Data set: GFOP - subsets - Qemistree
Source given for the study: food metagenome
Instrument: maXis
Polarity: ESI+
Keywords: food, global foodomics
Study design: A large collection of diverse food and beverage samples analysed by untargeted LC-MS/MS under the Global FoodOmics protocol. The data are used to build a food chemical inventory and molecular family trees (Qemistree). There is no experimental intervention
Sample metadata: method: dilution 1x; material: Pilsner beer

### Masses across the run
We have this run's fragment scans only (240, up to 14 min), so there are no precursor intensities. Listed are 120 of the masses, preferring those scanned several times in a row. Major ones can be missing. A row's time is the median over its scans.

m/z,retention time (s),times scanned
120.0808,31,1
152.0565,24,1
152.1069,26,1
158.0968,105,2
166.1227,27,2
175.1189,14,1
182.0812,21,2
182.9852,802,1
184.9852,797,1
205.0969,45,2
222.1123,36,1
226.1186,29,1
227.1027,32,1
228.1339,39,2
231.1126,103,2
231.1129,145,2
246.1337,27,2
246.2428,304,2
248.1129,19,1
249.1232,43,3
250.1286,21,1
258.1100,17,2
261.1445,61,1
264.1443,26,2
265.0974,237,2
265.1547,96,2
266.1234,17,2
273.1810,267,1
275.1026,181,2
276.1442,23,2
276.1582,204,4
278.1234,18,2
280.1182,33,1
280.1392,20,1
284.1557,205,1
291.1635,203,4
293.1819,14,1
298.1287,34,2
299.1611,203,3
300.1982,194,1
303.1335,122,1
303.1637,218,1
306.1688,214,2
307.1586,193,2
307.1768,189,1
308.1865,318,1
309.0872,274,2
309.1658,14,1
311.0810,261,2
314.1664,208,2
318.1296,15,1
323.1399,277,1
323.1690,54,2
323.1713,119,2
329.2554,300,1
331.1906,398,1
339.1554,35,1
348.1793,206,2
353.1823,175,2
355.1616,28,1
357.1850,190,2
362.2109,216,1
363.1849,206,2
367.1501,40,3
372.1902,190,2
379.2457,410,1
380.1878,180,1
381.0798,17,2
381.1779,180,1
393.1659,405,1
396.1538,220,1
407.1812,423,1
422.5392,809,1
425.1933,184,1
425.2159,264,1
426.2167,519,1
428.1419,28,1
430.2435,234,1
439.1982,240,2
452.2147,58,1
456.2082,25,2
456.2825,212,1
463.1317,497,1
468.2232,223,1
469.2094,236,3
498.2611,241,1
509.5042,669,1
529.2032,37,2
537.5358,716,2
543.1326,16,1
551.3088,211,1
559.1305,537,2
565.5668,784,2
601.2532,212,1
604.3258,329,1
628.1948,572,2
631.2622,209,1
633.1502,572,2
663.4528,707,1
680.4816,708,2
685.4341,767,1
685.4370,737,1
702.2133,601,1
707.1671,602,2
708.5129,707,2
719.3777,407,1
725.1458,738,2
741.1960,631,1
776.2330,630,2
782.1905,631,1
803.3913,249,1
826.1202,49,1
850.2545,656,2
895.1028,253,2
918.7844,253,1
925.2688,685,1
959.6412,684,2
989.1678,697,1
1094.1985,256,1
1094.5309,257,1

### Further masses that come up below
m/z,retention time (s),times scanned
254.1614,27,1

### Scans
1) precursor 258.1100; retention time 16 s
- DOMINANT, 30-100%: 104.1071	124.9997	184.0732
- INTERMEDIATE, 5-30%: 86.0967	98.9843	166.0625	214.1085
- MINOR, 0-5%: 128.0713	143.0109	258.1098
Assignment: Putatively Glycero-3-phosphocholine (C8H20NO6P, [M+H]+): C[N+](C)(C)CCOP(=O)([O-])OCC(O)CO.
Peak assignments: 258.1098 C8H21NO6P+ (precursor); 184.0732 C5H15NO4P+ phosphocholine head group; 166.0625 C5H13NO3P+ (*P(=O)([O-])OCC[N+](C)(C)C); 124.9997 C2H6O4P+ (loss of C6H15NO2); 104.1071 C5H14NO+ choline; 98.9843 H4O4P+ (loss of C8H17NO2); 86.0967 C5H12N+ (loss of C3H9O6P)

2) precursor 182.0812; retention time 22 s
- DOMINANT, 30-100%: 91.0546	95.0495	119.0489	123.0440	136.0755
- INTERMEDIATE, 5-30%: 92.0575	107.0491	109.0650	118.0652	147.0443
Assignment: Putatively Tyrosine (C9H11NO3, [M+H]+): NC(Cc1ccc(O)cc1)C(=O)O A positional isomer or stereoisomer could give the same spectrum.
Peak assignments: 147.0443 C9H7O2+ (loss of H2O + NH3); 136.0755 C8H10NO+ tyrosine immonium; 123.0440 C7H7O2+ (loss of C2H5NO); 119.0489 C8H7O+ (loss of CH5NO2); 118.0652 C8H8N+ (loss of CH2O2 + H2O); 109.0650 C7H9O+ (*Cc1ccc(O)cc1); 107.0491 C7H7O+ hydroxybenzyl; 95.0495 C6H7O+ (*c1ccc(O)cc1); 91.0546 C7H7+ benzyl/tropylium

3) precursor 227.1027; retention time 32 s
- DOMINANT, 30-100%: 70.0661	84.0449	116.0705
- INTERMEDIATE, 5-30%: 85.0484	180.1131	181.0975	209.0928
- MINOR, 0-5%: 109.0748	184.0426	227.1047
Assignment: C10H14N2O4, seen as [M+H]+. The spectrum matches PyroGlu-Pro, C1(=O)CCC(C(=O)N2CCCC2C(=O)O)N1 (MSI level 2). A positional isomer or stereoisomer could give the same spectrum.
Peak assignments: 227.1047 C10H15N2O4+ (precursor); 209.0928 C10H13N2O3+ (loss of H2O); 181.0975 C9H13N2O2+ (loss of CH2O2); 116.0705 C5H10NO2+ (loss of C5H5NO2); 84.0449 C4H6NO+ (*C1CCC(=O)N1)

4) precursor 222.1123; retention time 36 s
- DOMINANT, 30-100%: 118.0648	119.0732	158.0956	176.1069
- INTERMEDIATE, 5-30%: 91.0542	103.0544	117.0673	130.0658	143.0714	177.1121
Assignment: Tentatively 2-(2-oxopropylamino)-3-phenylpropanoic acid, CC(=O)CNC(Cc1ccccc1)C(=O)O (C12H15NO3, [M+H]+).
Chance of each structure for C12H15NO3 [M+H]+: 2-(2-oxopropylamino)-3-phenylpropanoic acid, CC(=O)CNC(Cc1ccccc1)C(=O)O 0.63; not listed 0.37
Peak assignments: 176.1069 C11H14NO+ (loss of CH2O2); 158.0956 C11H12N+ (loss of CH2O2 + H2O); 130.0658 C9H8N+ (loss of C3H8O3); 119.0732 C8H9N+•; 118.0648 C8H8N+ (loss of C4H8O3); 103.0544 C8H7+ (loss of C4H9NO3); 91.0542 C7H7+ (loss of C5H9NO3)

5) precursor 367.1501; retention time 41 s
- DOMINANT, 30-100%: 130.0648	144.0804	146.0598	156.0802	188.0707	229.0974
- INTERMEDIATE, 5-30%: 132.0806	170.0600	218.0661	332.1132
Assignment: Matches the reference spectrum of 1-beta-D-Glucopyranosyl-L-tryptophan. Formula C17H22N2O7, ion [M+H]+, structure NC(Cc1cn(C2OC(CO)C(O)C(O)C2O)c2ccccc12)C(=O)O. Stereochemistry is not determined.
Peak assignments: 332.1132 C17H18NO6+ (loss of H2O + NH3); 229.0974 C13H13N2O2+ (loss of C4H10O5); 218.0661 C8H12NO6+ (loss of C9H11NO); 188.0707 C11H10NO2+ (loss of C6H13NO5); 170.0600 C11H8NO+ (loss of C6H15NO6); 156.0802 C11H10N+; 146.0598 C9H8NO+; 144.0804 C10H10N+; 132.0806 C9H10N+; 130.0648 C9H8N+ indolylmethyl (quinolinium)

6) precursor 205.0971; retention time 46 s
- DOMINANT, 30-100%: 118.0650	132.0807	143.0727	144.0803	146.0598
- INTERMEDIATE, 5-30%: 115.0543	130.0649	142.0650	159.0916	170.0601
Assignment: C11H12N2O2, seen as [M+H]+. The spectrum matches Tryptophan, NC(Cc1c[nH]c2ccccc12)C(=O)O (MSI level 2).
Peak assignments: 170.0601 C11H8NO+ (loss of H2O + NH3); 159.0916 C10H11N2+ tryptophan immonium; 146.0598 C9H8NO+ (loss of C2H5NO); 144.0803 C10H10N+ (loss of CH3NO2); 143.0727 C10H9N+•; 142.0650 C10H8N+ (loss of CH5NO2); 132.0807 C9H10N+ (*Cc1c[nH]c2ccccc12); 130.0649 C9H8N+ indolylmethyl (quinolinium); 118.0650 C8H8N+ (*c1c[nH]c2ccccc12); 115.0543 C9H7+ (loss of C2H6N2O2)

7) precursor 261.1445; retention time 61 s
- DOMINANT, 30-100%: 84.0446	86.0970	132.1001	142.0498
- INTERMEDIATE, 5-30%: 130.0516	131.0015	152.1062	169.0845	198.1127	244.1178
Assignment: Likely gamma-Glutamylleucine, CC(C)CC(NC(=O)CCC(N)C(=O)O)C(=O)O or a close isomer (C11H20N2O5, [M+H]+). Class: Carboxylic acids and derivatives.
Chance of each structure for C11H20N2O5 [M+H]+: gamma-Glutamylleucine, CC(C)CC(NC(=O)CCC(N)C(=O)O)C(=O)O 0.47; gamma-Glu-Ile, CCC(C)C(NC(=O)CCC(N)C(=O)O)C(=O)O 0.05; CC(C)CC(NC(CCC(N)=O)C(=O)O)C(=O)O 0.04; Glu-Leu, CC(C)CC(NC(=O)C(N)CCC(=O)O)C(=O)O 0.03; not listed 0.41
Peak assignments: 244.1178 C11H18NO5+ (loss of NH3); 198.1127 C10H16NO3+ (loss of CH5NO2); 152.1062 C9H14NO+ (loss of C2H7NO4); 142.0498 C6H8NO3+ (loss of C5H13NO2); 130.0516 C8H6N2+•; 86.0970 C5H12N+ (loss of C6H9NO5); 84.0446 C4H6NO+ (loss of C7H15NO4)

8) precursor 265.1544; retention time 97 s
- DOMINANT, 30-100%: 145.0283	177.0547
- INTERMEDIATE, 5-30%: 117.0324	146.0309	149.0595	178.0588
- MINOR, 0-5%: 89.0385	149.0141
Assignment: Neutral formula C14H20N2O3 ([M+H]+); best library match Feruloylputrescine, SMILES COc1cc(C=CC(=O)NCCCCN)ccc1O. Isomers are not excluded.
Peak assignments: 177.0547 C10H9O3+ feruloyl acylium; 149.0595 C9H9O2+ (*C=Cc1ccc(O)c(OC)c1); 145.0283 C9H5O2+; 89.0385 C7H5+ (loss of C7H16N2O3)

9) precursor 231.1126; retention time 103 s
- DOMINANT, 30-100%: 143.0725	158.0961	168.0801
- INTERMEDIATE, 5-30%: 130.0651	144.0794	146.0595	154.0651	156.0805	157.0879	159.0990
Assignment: Putatively Tetrahydroharman-3-carboxylic acid (C13H14N2O2, [M+H]+): O=C(O)C1Cc2c([nH]c3ccccc23)C(C)N1 A positional isomer or stereoisomer could give the same spectrum.
Peak assignments: 168.0801 C12H10N+ (loss of CH5NO2); 158.0961 C11H12N+ (loss of C2H3NO2); 157.0879 C11H11N+•; 156.0805 C11H10N+ (loss of C2H5NO2); 154.0651 C11H8N+ (loss of C2H7NO2); 146.0595 C9H8NO+ (loss of C4H7NO); 143.0725 C10H9N+•; 130.0651 C9H8N+ indolylmethyl (quinolinium)

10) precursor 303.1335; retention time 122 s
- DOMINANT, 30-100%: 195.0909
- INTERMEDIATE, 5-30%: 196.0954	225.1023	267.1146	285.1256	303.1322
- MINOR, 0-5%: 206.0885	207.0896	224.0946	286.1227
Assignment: Tentatively Aspergillspin B, OCC(O)C(O)CC(O)c1nccc2c1[nH]c1ccccc12 (C16H18N2O4, [M+H]+).
Chance of each structure for C16H18N2O4 [M+H]+: Aspergillspin B, OCC(O)C(O)CC(O)c1nccc2c1[nH]c1ccccc12 0.63; not listed 0.37
Peak assignments: 303.1322 C16H19N2O4+ (precursor); 225.1023 C14H13N2O+ (loss of C2H6O3); 195.0909 C13H11N2+ (loss of C3H8O4)

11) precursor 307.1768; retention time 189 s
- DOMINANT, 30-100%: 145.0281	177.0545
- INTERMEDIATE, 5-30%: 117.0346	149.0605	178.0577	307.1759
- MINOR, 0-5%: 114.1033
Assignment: C15H22N4O3, seen as [M+H]+. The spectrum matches Feruloyl agmatine, Oc1ccc(C=CC(=O)NCCCCN=C(N)N)cc1OC (MSI level 2).
Peak assignments: 307.1759 C15H23N4O3+ (precursor); 177.0545 C10H9O3+ feruloyl acylium; 149.0605 C9H9O2+ (*C=Cc1ccc(O)c(OC)c1); 145.0281 C9H5O2+ (loss of C6H18N4O); 114.1033 C5H12N3+ (*CCCCN=C(N)N)

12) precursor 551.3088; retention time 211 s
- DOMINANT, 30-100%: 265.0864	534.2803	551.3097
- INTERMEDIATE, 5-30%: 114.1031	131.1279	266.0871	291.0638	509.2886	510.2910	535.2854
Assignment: Tentatively Hordatine A, NC(N)=NCCCCNC(=O)C=Cc1ccc2c(c1)C(C(=O)NCCCCN=C(N)N)C(c1ccc(O)cc1)O2 (C28H38N8O4, [M+H]+).
Chance of each structure for C28H38N8O4 [M+H]+: Hordatine A, NC(N)=NCCCCNC(=O)C=Cc1ccc2c(c1)C(C(=O)NCCCCN=C(N)N)C(c1ccc(O)cc1)O2 0.65; NNC=NCCCCNC(=O)C=Cc1ccc2c(c1)C(C(=O)NCCCCN=CNN)C(c1ccc(O)cc1)O2 0.04; not listed 0.31
Peak assignments: 551.3097 C28H39N8O4+ (precursor); 534.2803 C28H36N7O4+ (loss of NH3); 509.2886 C27H37N6O4+ (loss of CH2N2); 291.0638 C16H9N3O3+•; 265.0864 C17H13O3+; 114.1031 C5H12N3+

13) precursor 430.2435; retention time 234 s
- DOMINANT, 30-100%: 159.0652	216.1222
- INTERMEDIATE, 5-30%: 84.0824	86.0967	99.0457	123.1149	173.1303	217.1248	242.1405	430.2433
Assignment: [M+H]+ of C21H35NO8, probably COC(=O)CCC(=O)OCCN1C(C)(C)CC(OC(=O)CCC(=O)OC)CC1(C)C.
Chance of each structure for C21H35NO8 [M+H]+: COC(=O)CCC(=O)OCCN1C(C)(C)CC(OC(=O)CCC(=O)OC)CC1(C)C 0.78; not listed 0.22
Peak assignments: 430.2433 C21H36NO8+ (precursor); 216.1222 C10H18NO4+; 159.0652 C7H11O4+ (*CCOC(=O)CCC(=O)OC); 86.0967 C5H12N+

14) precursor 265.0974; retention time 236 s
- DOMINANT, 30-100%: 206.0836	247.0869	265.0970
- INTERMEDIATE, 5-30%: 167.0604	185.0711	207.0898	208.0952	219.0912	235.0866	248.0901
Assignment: [M+H]+ of C16H12N2O2, probably Perlolyrine, OCc1ccc(-c2nccc3c2[nH]c2ccccc23)o1.
Chance of each structure for C16H12N2O2 [M+H]+: Perlolyrine, OCc1ccc(-c2nccc3c2[nH]c2ccccc23)o1 0.74; not listed 0.26
Peak assignments: 265.0970 C16H13N2O2+ (precursor); 247.0869 C16H11N2O+ (loss of H2O); 235.0866 C15H11N2O+ (loss of CH2O); 219.0912 C15H11N2+ (loss of CH2O2); 206.0836 C14H10N2+•; 185.0711 C11H9N2O+ (loss of C5H4O); 167.0604 C11H7N2+ (*c1nccc2c1[nH]c1ccccc12)

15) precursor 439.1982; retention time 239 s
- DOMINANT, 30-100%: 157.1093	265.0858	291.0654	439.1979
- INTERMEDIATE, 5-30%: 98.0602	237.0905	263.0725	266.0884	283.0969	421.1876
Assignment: Tentatively NC(N)=NCCCCNC(=O)C1c2cc(C=CC(=O)O)ccc2OC1c1ccc(O)cc1 or a related isomer (C23H26N4O5, [M+H]+).
Chance of each structure for C23H26N4O5 [M+H]+: NC(N)=NCCCCNC(=O)C1c2cc(C=CC(=O)O)ccc2OC1c1ccc(O)cc1 0.38; NC(N)=NCCCCNC(=O)C=Cc1ccc2c(c1)C(C(=O)O)C(c1ccc(O)cc1)O2 0.07; N=C(N)NCCCCNC(=O)C1C(=Cc2ccc(O)cc2)C(=O)OC1c1ccc(O)cc1 (in silico) 0.03; not listed 0.52
Peak assignments: 439.1979 C23H27N4O5+ (precursor); 421.1876 C23H25N4O4+ (loss of H2O); 291.0654 C18H11O4+ (loss of C5H16N4O); 283.0969 C17H15O4+ (loss of C6H12N4O); 265.0858 C17H13O3+ (loss of C6H14N4O2); 237.0905 C16H13O2+; 98.0602 C5H8NO+

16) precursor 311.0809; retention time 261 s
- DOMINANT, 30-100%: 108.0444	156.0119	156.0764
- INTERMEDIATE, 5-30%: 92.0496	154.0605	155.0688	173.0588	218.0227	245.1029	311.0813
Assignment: [M+H]+ of C12H14N4O4S, probably Sulfadimethoxine, COc1cc(NS(=O)(=O)c2ccc(N)cc2)nc(OC)n1.
Chance of each structure for C12H14N4O4S [M+H]+: Sulfadimethoxine, COc1cc(NS(=O)(=O)c2ccc(N)cc2)nc(OC)n1 0.79; sulphamoprine, COc1cc(OC)nc(NS(=O)(=O)c2ccc(N)cc2)n1 0.09; Sulfadoxine, COc1ncnc(NS(=O)(=O)c2ccc(N)cc2)c1OC 0.05; not listed 0.07
Peak assignments: 311.0813 C12H15N4O4S+ (precursor); 245.1029 C12H13N4O2+ (loss of H2O2S); 218.0227 C6H8N3O4S+ (*S(=O)(=O)Nc1cc(OC)nc(OC)n1); 156.0764 C6H10N3O2+ (*Nc1cc(OC)nc(OC)n1); 156.0119 C6H6NO2S+ (*S(=O)(=O)c1ccc(N)cc1); 154.0605 C6H8N3O2+ (*Nc1cc(OC)nc(OC)n1); 108.0444 C6H6NO+; 92.0496 C6H6N+ (*c1ccc(N)cc1)

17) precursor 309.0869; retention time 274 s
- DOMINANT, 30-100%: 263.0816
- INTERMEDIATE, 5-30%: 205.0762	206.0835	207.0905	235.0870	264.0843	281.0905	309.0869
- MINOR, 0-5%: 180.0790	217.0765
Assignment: [M+H]+ of C17H12N2O4, probably Flazin, O=C(O)c1cc2c([nH]c3ccccc32)c(-c2ccc(CO)o2)n1.
Chance of each structure for C17H12N2O4 [M+H]+: Flazin, O=C(O)c1cc2c([nH]c3ccccc32)c(-c2ccc(CO)o2)n1 0.81; not listed 0.19
Peak assignments: 309.0869 C17H13N2O4+ (precursor); 263.0816 C16H11N2O2+ (loss of CH2O2); 235.0870 C15H11N2O+ (loss of C2H2O3); 206.0835 C14H10N2+•; 205.0762 C14H9N2+ (loss of C3H4O4)

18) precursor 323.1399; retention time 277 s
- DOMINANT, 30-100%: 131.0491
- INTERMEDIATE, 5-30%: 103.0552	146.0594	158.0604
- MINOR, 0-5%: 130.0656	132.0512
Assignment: Tentatively O=C(C=Cc1ccccc1)NCCC1(O)C(=O)Nc2ccccc21 (C19H18N2O3, [M+H]+).
Chance of each structure for C19H18N2O3 [M+H]+: O=C(C=Cc1ccccc1)NCCC1(O)C(=O)Nc2ccccc21 0.68; not listed 0.32
Peak assignments: 158.0604 C10H8NO+ (loss of C9H11NO2); 146.0594 C9H8NO+ (loss of C10H11NO2); 131.0491 C9H7O+ (loss of C10H12N2O2); 130.0656 C9H8N+ (loss of C10H11NO3)

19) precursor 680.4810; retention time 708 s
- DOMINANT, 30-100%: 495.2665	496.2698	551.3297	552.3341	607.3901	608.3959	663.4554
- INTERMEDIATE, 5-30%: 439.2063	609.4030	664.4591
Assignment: [M+NH4]+ of C42H63O4P, probably Tris(2,4-di-tert-butylphenyl)phosphate, CC(C)(C)c1ccc(OP(=O)(Oc2ccc(C(C)(C)C)cc2C(C)(C)C)Oc2ccc(C(C)(C)C)cc2C(C)(C)C)c(C(C)(C)C)c1.
Chance of each structure for C42H63O4P [M+NH4]+: Tris(2,4-di-tert-butylphenyl)phosphate, CC(C)(C)c1ccc(OP(=O)(Oc2ccc(C(C)(C)C)cc2C(C)(C)C)Oc2ccc(C(C)(C)C)cc2C(C)(C)C)c(C(C)(C)C)c1 0.80; not listed 0.20
Peak assignments: 664.4591 C42H65O4P+•; 663.4554 C42H64O4P+ (loss of NH3); 607.3901 C38H56O4P+ (loss of C4H11N); 551.3297 C34H48O4P+ (loss of C8H19N); 495.2665 C30H40O4P+ (loss of C12H27N)

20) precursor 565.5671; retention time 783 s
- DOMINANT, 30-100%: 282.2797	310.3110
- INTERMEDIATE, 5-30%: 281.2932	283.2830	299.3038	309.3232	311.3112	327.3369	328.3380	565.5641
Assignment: Likely N-[2-(hexadecanoylamino)ethyl]octadecanamide, CCCCCCCCCCCCCCCCCC(=O)NCCNC(=O)CCCCCCCCCCCCCCC or a close isomer (C36H72N2O2, [M+H]+). A better scan would help confirm this.
Peak assignments: 565.5641 C36H73N2O2+ (precursor); 327.3369 C20H43N2O+; 310.3110 C20H40NO+; 282.2797 C18H36NO+

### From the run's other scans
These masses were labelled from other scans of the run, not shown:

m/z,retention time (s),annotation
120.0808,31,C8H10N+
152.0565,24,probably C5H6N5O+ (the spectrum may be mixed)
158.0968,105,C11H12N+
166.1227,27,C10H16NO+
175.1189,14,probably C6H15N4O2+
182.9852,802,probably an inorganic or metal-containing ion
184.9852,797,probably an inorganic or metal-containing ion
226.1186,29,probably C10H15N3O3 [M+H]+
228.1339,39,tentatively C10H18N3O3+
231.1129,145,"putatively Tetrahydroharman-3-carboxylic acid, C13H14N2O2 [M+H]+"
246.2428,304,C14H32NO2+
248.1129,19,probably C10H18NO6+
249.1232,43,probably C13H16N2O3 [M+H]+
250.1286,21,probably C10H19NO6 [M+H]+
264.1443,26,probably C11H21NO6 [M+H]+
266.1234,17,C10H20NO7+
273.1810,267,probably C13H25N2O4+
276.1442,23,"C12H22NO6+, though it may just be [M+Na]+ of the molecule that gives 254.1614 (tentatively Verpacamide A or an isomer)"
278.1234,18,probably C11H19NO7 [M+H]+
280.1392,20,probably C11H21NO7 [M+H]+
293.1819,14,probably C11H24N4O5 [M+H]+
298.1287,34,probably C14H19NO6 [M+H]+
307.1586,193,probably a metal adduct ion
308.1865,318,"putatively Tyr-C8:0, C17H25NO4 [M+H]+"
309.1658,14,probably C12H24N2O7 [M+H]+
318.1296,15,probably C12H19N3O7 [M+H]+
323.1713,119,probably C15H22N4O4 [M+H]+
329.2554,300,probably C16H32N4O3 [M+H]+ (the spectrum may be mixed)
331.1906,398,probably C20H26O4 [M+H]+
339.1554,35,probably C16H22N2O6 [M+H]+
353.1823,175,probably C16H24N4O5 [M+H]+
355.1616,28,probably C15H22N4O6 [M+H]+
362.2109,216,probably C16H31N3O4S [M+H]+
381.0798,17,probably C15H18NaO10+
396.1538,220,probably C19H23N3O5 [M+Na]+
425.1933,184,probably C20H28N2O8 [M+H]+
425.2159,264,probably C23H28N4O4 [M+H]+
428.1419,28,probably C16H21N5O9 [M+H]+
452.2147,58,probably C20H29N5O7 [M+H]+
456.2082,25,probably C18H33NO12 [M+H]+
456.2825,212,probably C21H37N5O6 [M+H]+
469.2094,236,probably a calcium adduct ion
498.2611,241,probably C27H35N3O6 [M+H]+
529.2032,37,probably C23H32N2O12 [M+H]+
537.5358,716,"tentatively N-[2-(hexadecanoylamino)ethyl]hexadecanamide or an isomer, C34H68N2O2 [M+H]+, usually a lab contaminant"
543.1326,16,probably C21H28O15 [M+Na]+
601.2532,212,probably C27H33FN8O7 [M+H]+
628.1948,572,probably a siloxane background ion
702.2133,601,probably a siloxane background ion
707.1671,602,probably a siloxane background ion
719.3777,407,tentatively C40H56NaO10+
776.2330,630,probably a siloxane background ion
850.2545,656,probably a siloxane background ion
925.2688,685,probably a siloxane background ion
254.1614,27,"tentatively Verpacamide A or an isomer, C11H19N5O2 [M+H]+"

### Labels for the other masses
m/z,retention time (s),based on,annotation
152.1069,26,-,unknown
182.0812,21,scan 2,"putatively Tyrosine, C9H11NO3 [M+H]+"
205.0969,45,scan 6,"putatively Tryptophan, C11H12N2O2 [M+H]+"
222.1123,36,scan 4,"tentatively 2-(2-oxopropylamino)-3-phenylpropanoic acid, C12H15NO3 [M+H]+"
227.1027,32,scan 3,"putatively PyroGlu-Pro, C10H14N2O4 [M+H]+"
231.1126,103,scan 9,"putatively Tetrahydroharman-3-carboxylic acid, C13H14N2O2 [M+H]+"
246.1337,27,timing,probably [M+H-H2O]+ of the molecule that gives 264.1443 (C11H21NO6)
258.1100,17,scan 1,"putatively Glycero-3-phosphocholine, C8H20NO6P [M+H]+"
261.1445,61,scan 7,"likely gamma-Glutamylleucine or an isomer, C11H20N2O5 [M+H]+"
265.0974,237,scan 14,"likely Perlolyrine, C16H12N2O2 [M+H]+"
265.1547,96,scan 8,"putatively Feruloylputrescine, C14H20N2O3 [M+H]+"
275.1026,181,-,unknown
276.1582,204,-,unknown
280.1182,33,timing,probably [M+H-H2O]+ of the molecule that gives 298.1287 (C14H19NO6)
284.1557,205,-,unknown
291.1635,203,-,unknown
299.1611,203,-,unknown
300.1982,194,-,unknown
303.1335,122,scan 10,"tentatively Aspergillspin B, C16H18N2O4 [M+H]+"
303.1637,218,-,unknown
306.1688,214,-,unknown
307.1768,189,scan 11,"putatively Feruloyl agmatine, C15H22N4O3 [M+H]+"
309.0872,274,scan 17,"likely Flazin, C17H12N2O4 [M+H]+"
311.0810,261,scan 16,"likely Sulfadimethoxine, C12H14N4O4S [M+H]+, often an added standard"
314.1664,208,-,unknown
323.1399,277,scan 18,"tentatively O=C(C=Cc1ccccc1)NCCC1(O)C(=O)Nc2ccccc21, C19H18N2O3 [M+H]+"
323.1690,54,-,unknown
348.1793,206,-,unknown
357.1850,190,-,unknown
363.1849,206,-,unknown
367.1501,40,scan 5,"putatively 1-beta-D-Glucopyranosyl-L-tryptophan, C17H22N2O7 [M+H]+"
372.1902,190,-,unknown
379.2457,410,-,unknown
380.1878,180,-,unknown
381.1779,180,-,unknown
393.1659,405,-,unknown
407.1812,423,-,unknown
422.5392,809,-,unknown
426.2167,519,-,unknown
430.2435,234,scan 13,"likely COC(=O)CCC(=O)OCCN1C(C)(C)CC(OC(=O)CCC(=O)OC)CC1(C)C, C21H35NO8 [M+H]+, usually a lab contaminant"
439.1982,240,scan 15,"tentatively NC(N)=NCCCCNC(=O)C1c2cc(C=CC(=O)O)ccc2OC1c1ccc(O)cc1 or an isomer, C23H26N4O5 [M+H]+"
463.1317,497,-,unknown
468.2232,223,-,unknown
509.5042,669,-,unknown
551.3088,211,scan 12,"tentatively Hordatine A, C28H38N8O4 [M+H]+"
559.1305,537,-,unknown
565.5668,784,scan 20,"likely N-[2-(hexadecanoylamino)ethyl]octadecanamide or an isomer, C36H72N2O2 [M+H]+, usually a lab contaminant"
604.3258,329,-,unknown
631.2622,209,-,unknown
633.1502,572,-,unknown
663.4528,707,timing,"probably [M+H]+ of the molecule that gives 680.4816 (likely Tris(2,4-di-tert-butylphenyl)phosphate), usually a lab contaminant"
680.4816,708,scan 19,"likely Tris(2,4-di-tert-butylphenyl)phosphate, C42H63O4P [M+NH4]+, usually a lab contaminant"
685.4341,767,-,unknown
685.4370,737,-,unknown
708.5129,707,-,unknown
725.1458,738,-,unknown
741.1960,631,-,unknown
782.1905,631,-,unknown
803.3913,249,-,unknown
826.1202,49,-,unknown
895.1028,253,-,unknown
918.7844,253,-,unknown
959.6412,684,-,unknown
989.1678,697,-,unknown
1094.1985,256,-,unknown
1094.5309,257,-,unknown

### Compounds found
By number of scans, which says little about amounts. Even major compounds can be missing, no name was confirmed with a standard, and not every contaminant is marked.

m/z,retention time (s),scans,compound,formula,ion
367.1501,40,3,putatively 1-beta-D-Glucopyranosyl-L-tryptophan,C17H22N2O7,[M+H]+
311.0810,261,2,"likely Sulfadimethoxine, often an added standard",C12H14N4O4S,[M+H]+
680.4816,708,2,"likely Tris(2,4-di-tert-butylphenyl)phosphate, usually a lab contaminant",C42H63O4P,[M+NH4]+
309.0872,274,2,likely Flazin,C17H12N2O4,[M+H]+
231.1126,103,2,putatively Tetrahydroharman-3-carboxylic acid,C13H14N2O2,[M+H]+
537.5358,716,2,"tentatively N-[2-(hexadecanoylamino)ethyl]hexadecanamide or an isomer, usually a lab contaminant",C34H68N2O2,[M+H]+
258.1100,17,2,putatively Glycero-3-phosphocholine,C8H20NO6P,[M+H]+
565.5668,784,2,"likely N-[2-(hexadecanoylamino)ethyl]octadecanamide or an isomer, usually a lab contaminant",C36H72N2O2,[M+H]+
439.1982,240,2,tentatively NC(N)=NCCCCNC(=O)C1c2cc(C=CC(=O)O)ccc2OC1c1ccc(O)cc1 or an isomer,C23H26N4O5,[M+H]+
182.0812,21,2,putatively Tyrosine,C9H11NO3,[M+H]+
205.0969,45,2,putatively Tryptophan,C11H12N2O2,[M+H]+
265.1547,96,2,putatively Feruloylputrescine,C14H20N2O3,[M+H]+
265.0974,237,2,likely Perlolyrine,C16H12N2O2,[M+H]+
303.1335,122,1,tentatively Aspergillspin B,C16H18N2O4,[M+H]+
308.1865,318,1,putatively Tyr-C8:0,C17H25NO4,[M+H]+
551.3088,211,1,tentatively Hordatine A,C28H38N8O4,[M+H]+
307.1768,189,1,putatively Feruloyl agmatine,C15H22N4O3,[M+H]+
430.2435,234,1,"likely COC(=O)CCC(=O)OCCN1C(C)(C)CC(OC(=O)CCC(=O)OC)CC1(C)C, usually a lab contaminant",C21H35NO8,[M+H]+
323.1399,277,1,tentatively O=C(C=Cc1ccccc1)NCCC1(O)C(=O)Nc2ccccc21,C19H18N2O3,[M+H]+
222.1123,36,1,tentatively 2-(2-oxopropylamino)-3-phenylpropanoic acid,C12H15NO3,[M+H]+
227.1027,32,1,putatively PyroGlu-Pro,C10H14N2O4,[M+H]+
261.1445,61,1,likely gamma-Glutamylleucine or an isomer,C11H20N2O5,[M+H]+
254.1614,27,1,tentatively Verpacamide A or an isomer,C11H19N5O2,[M+H]+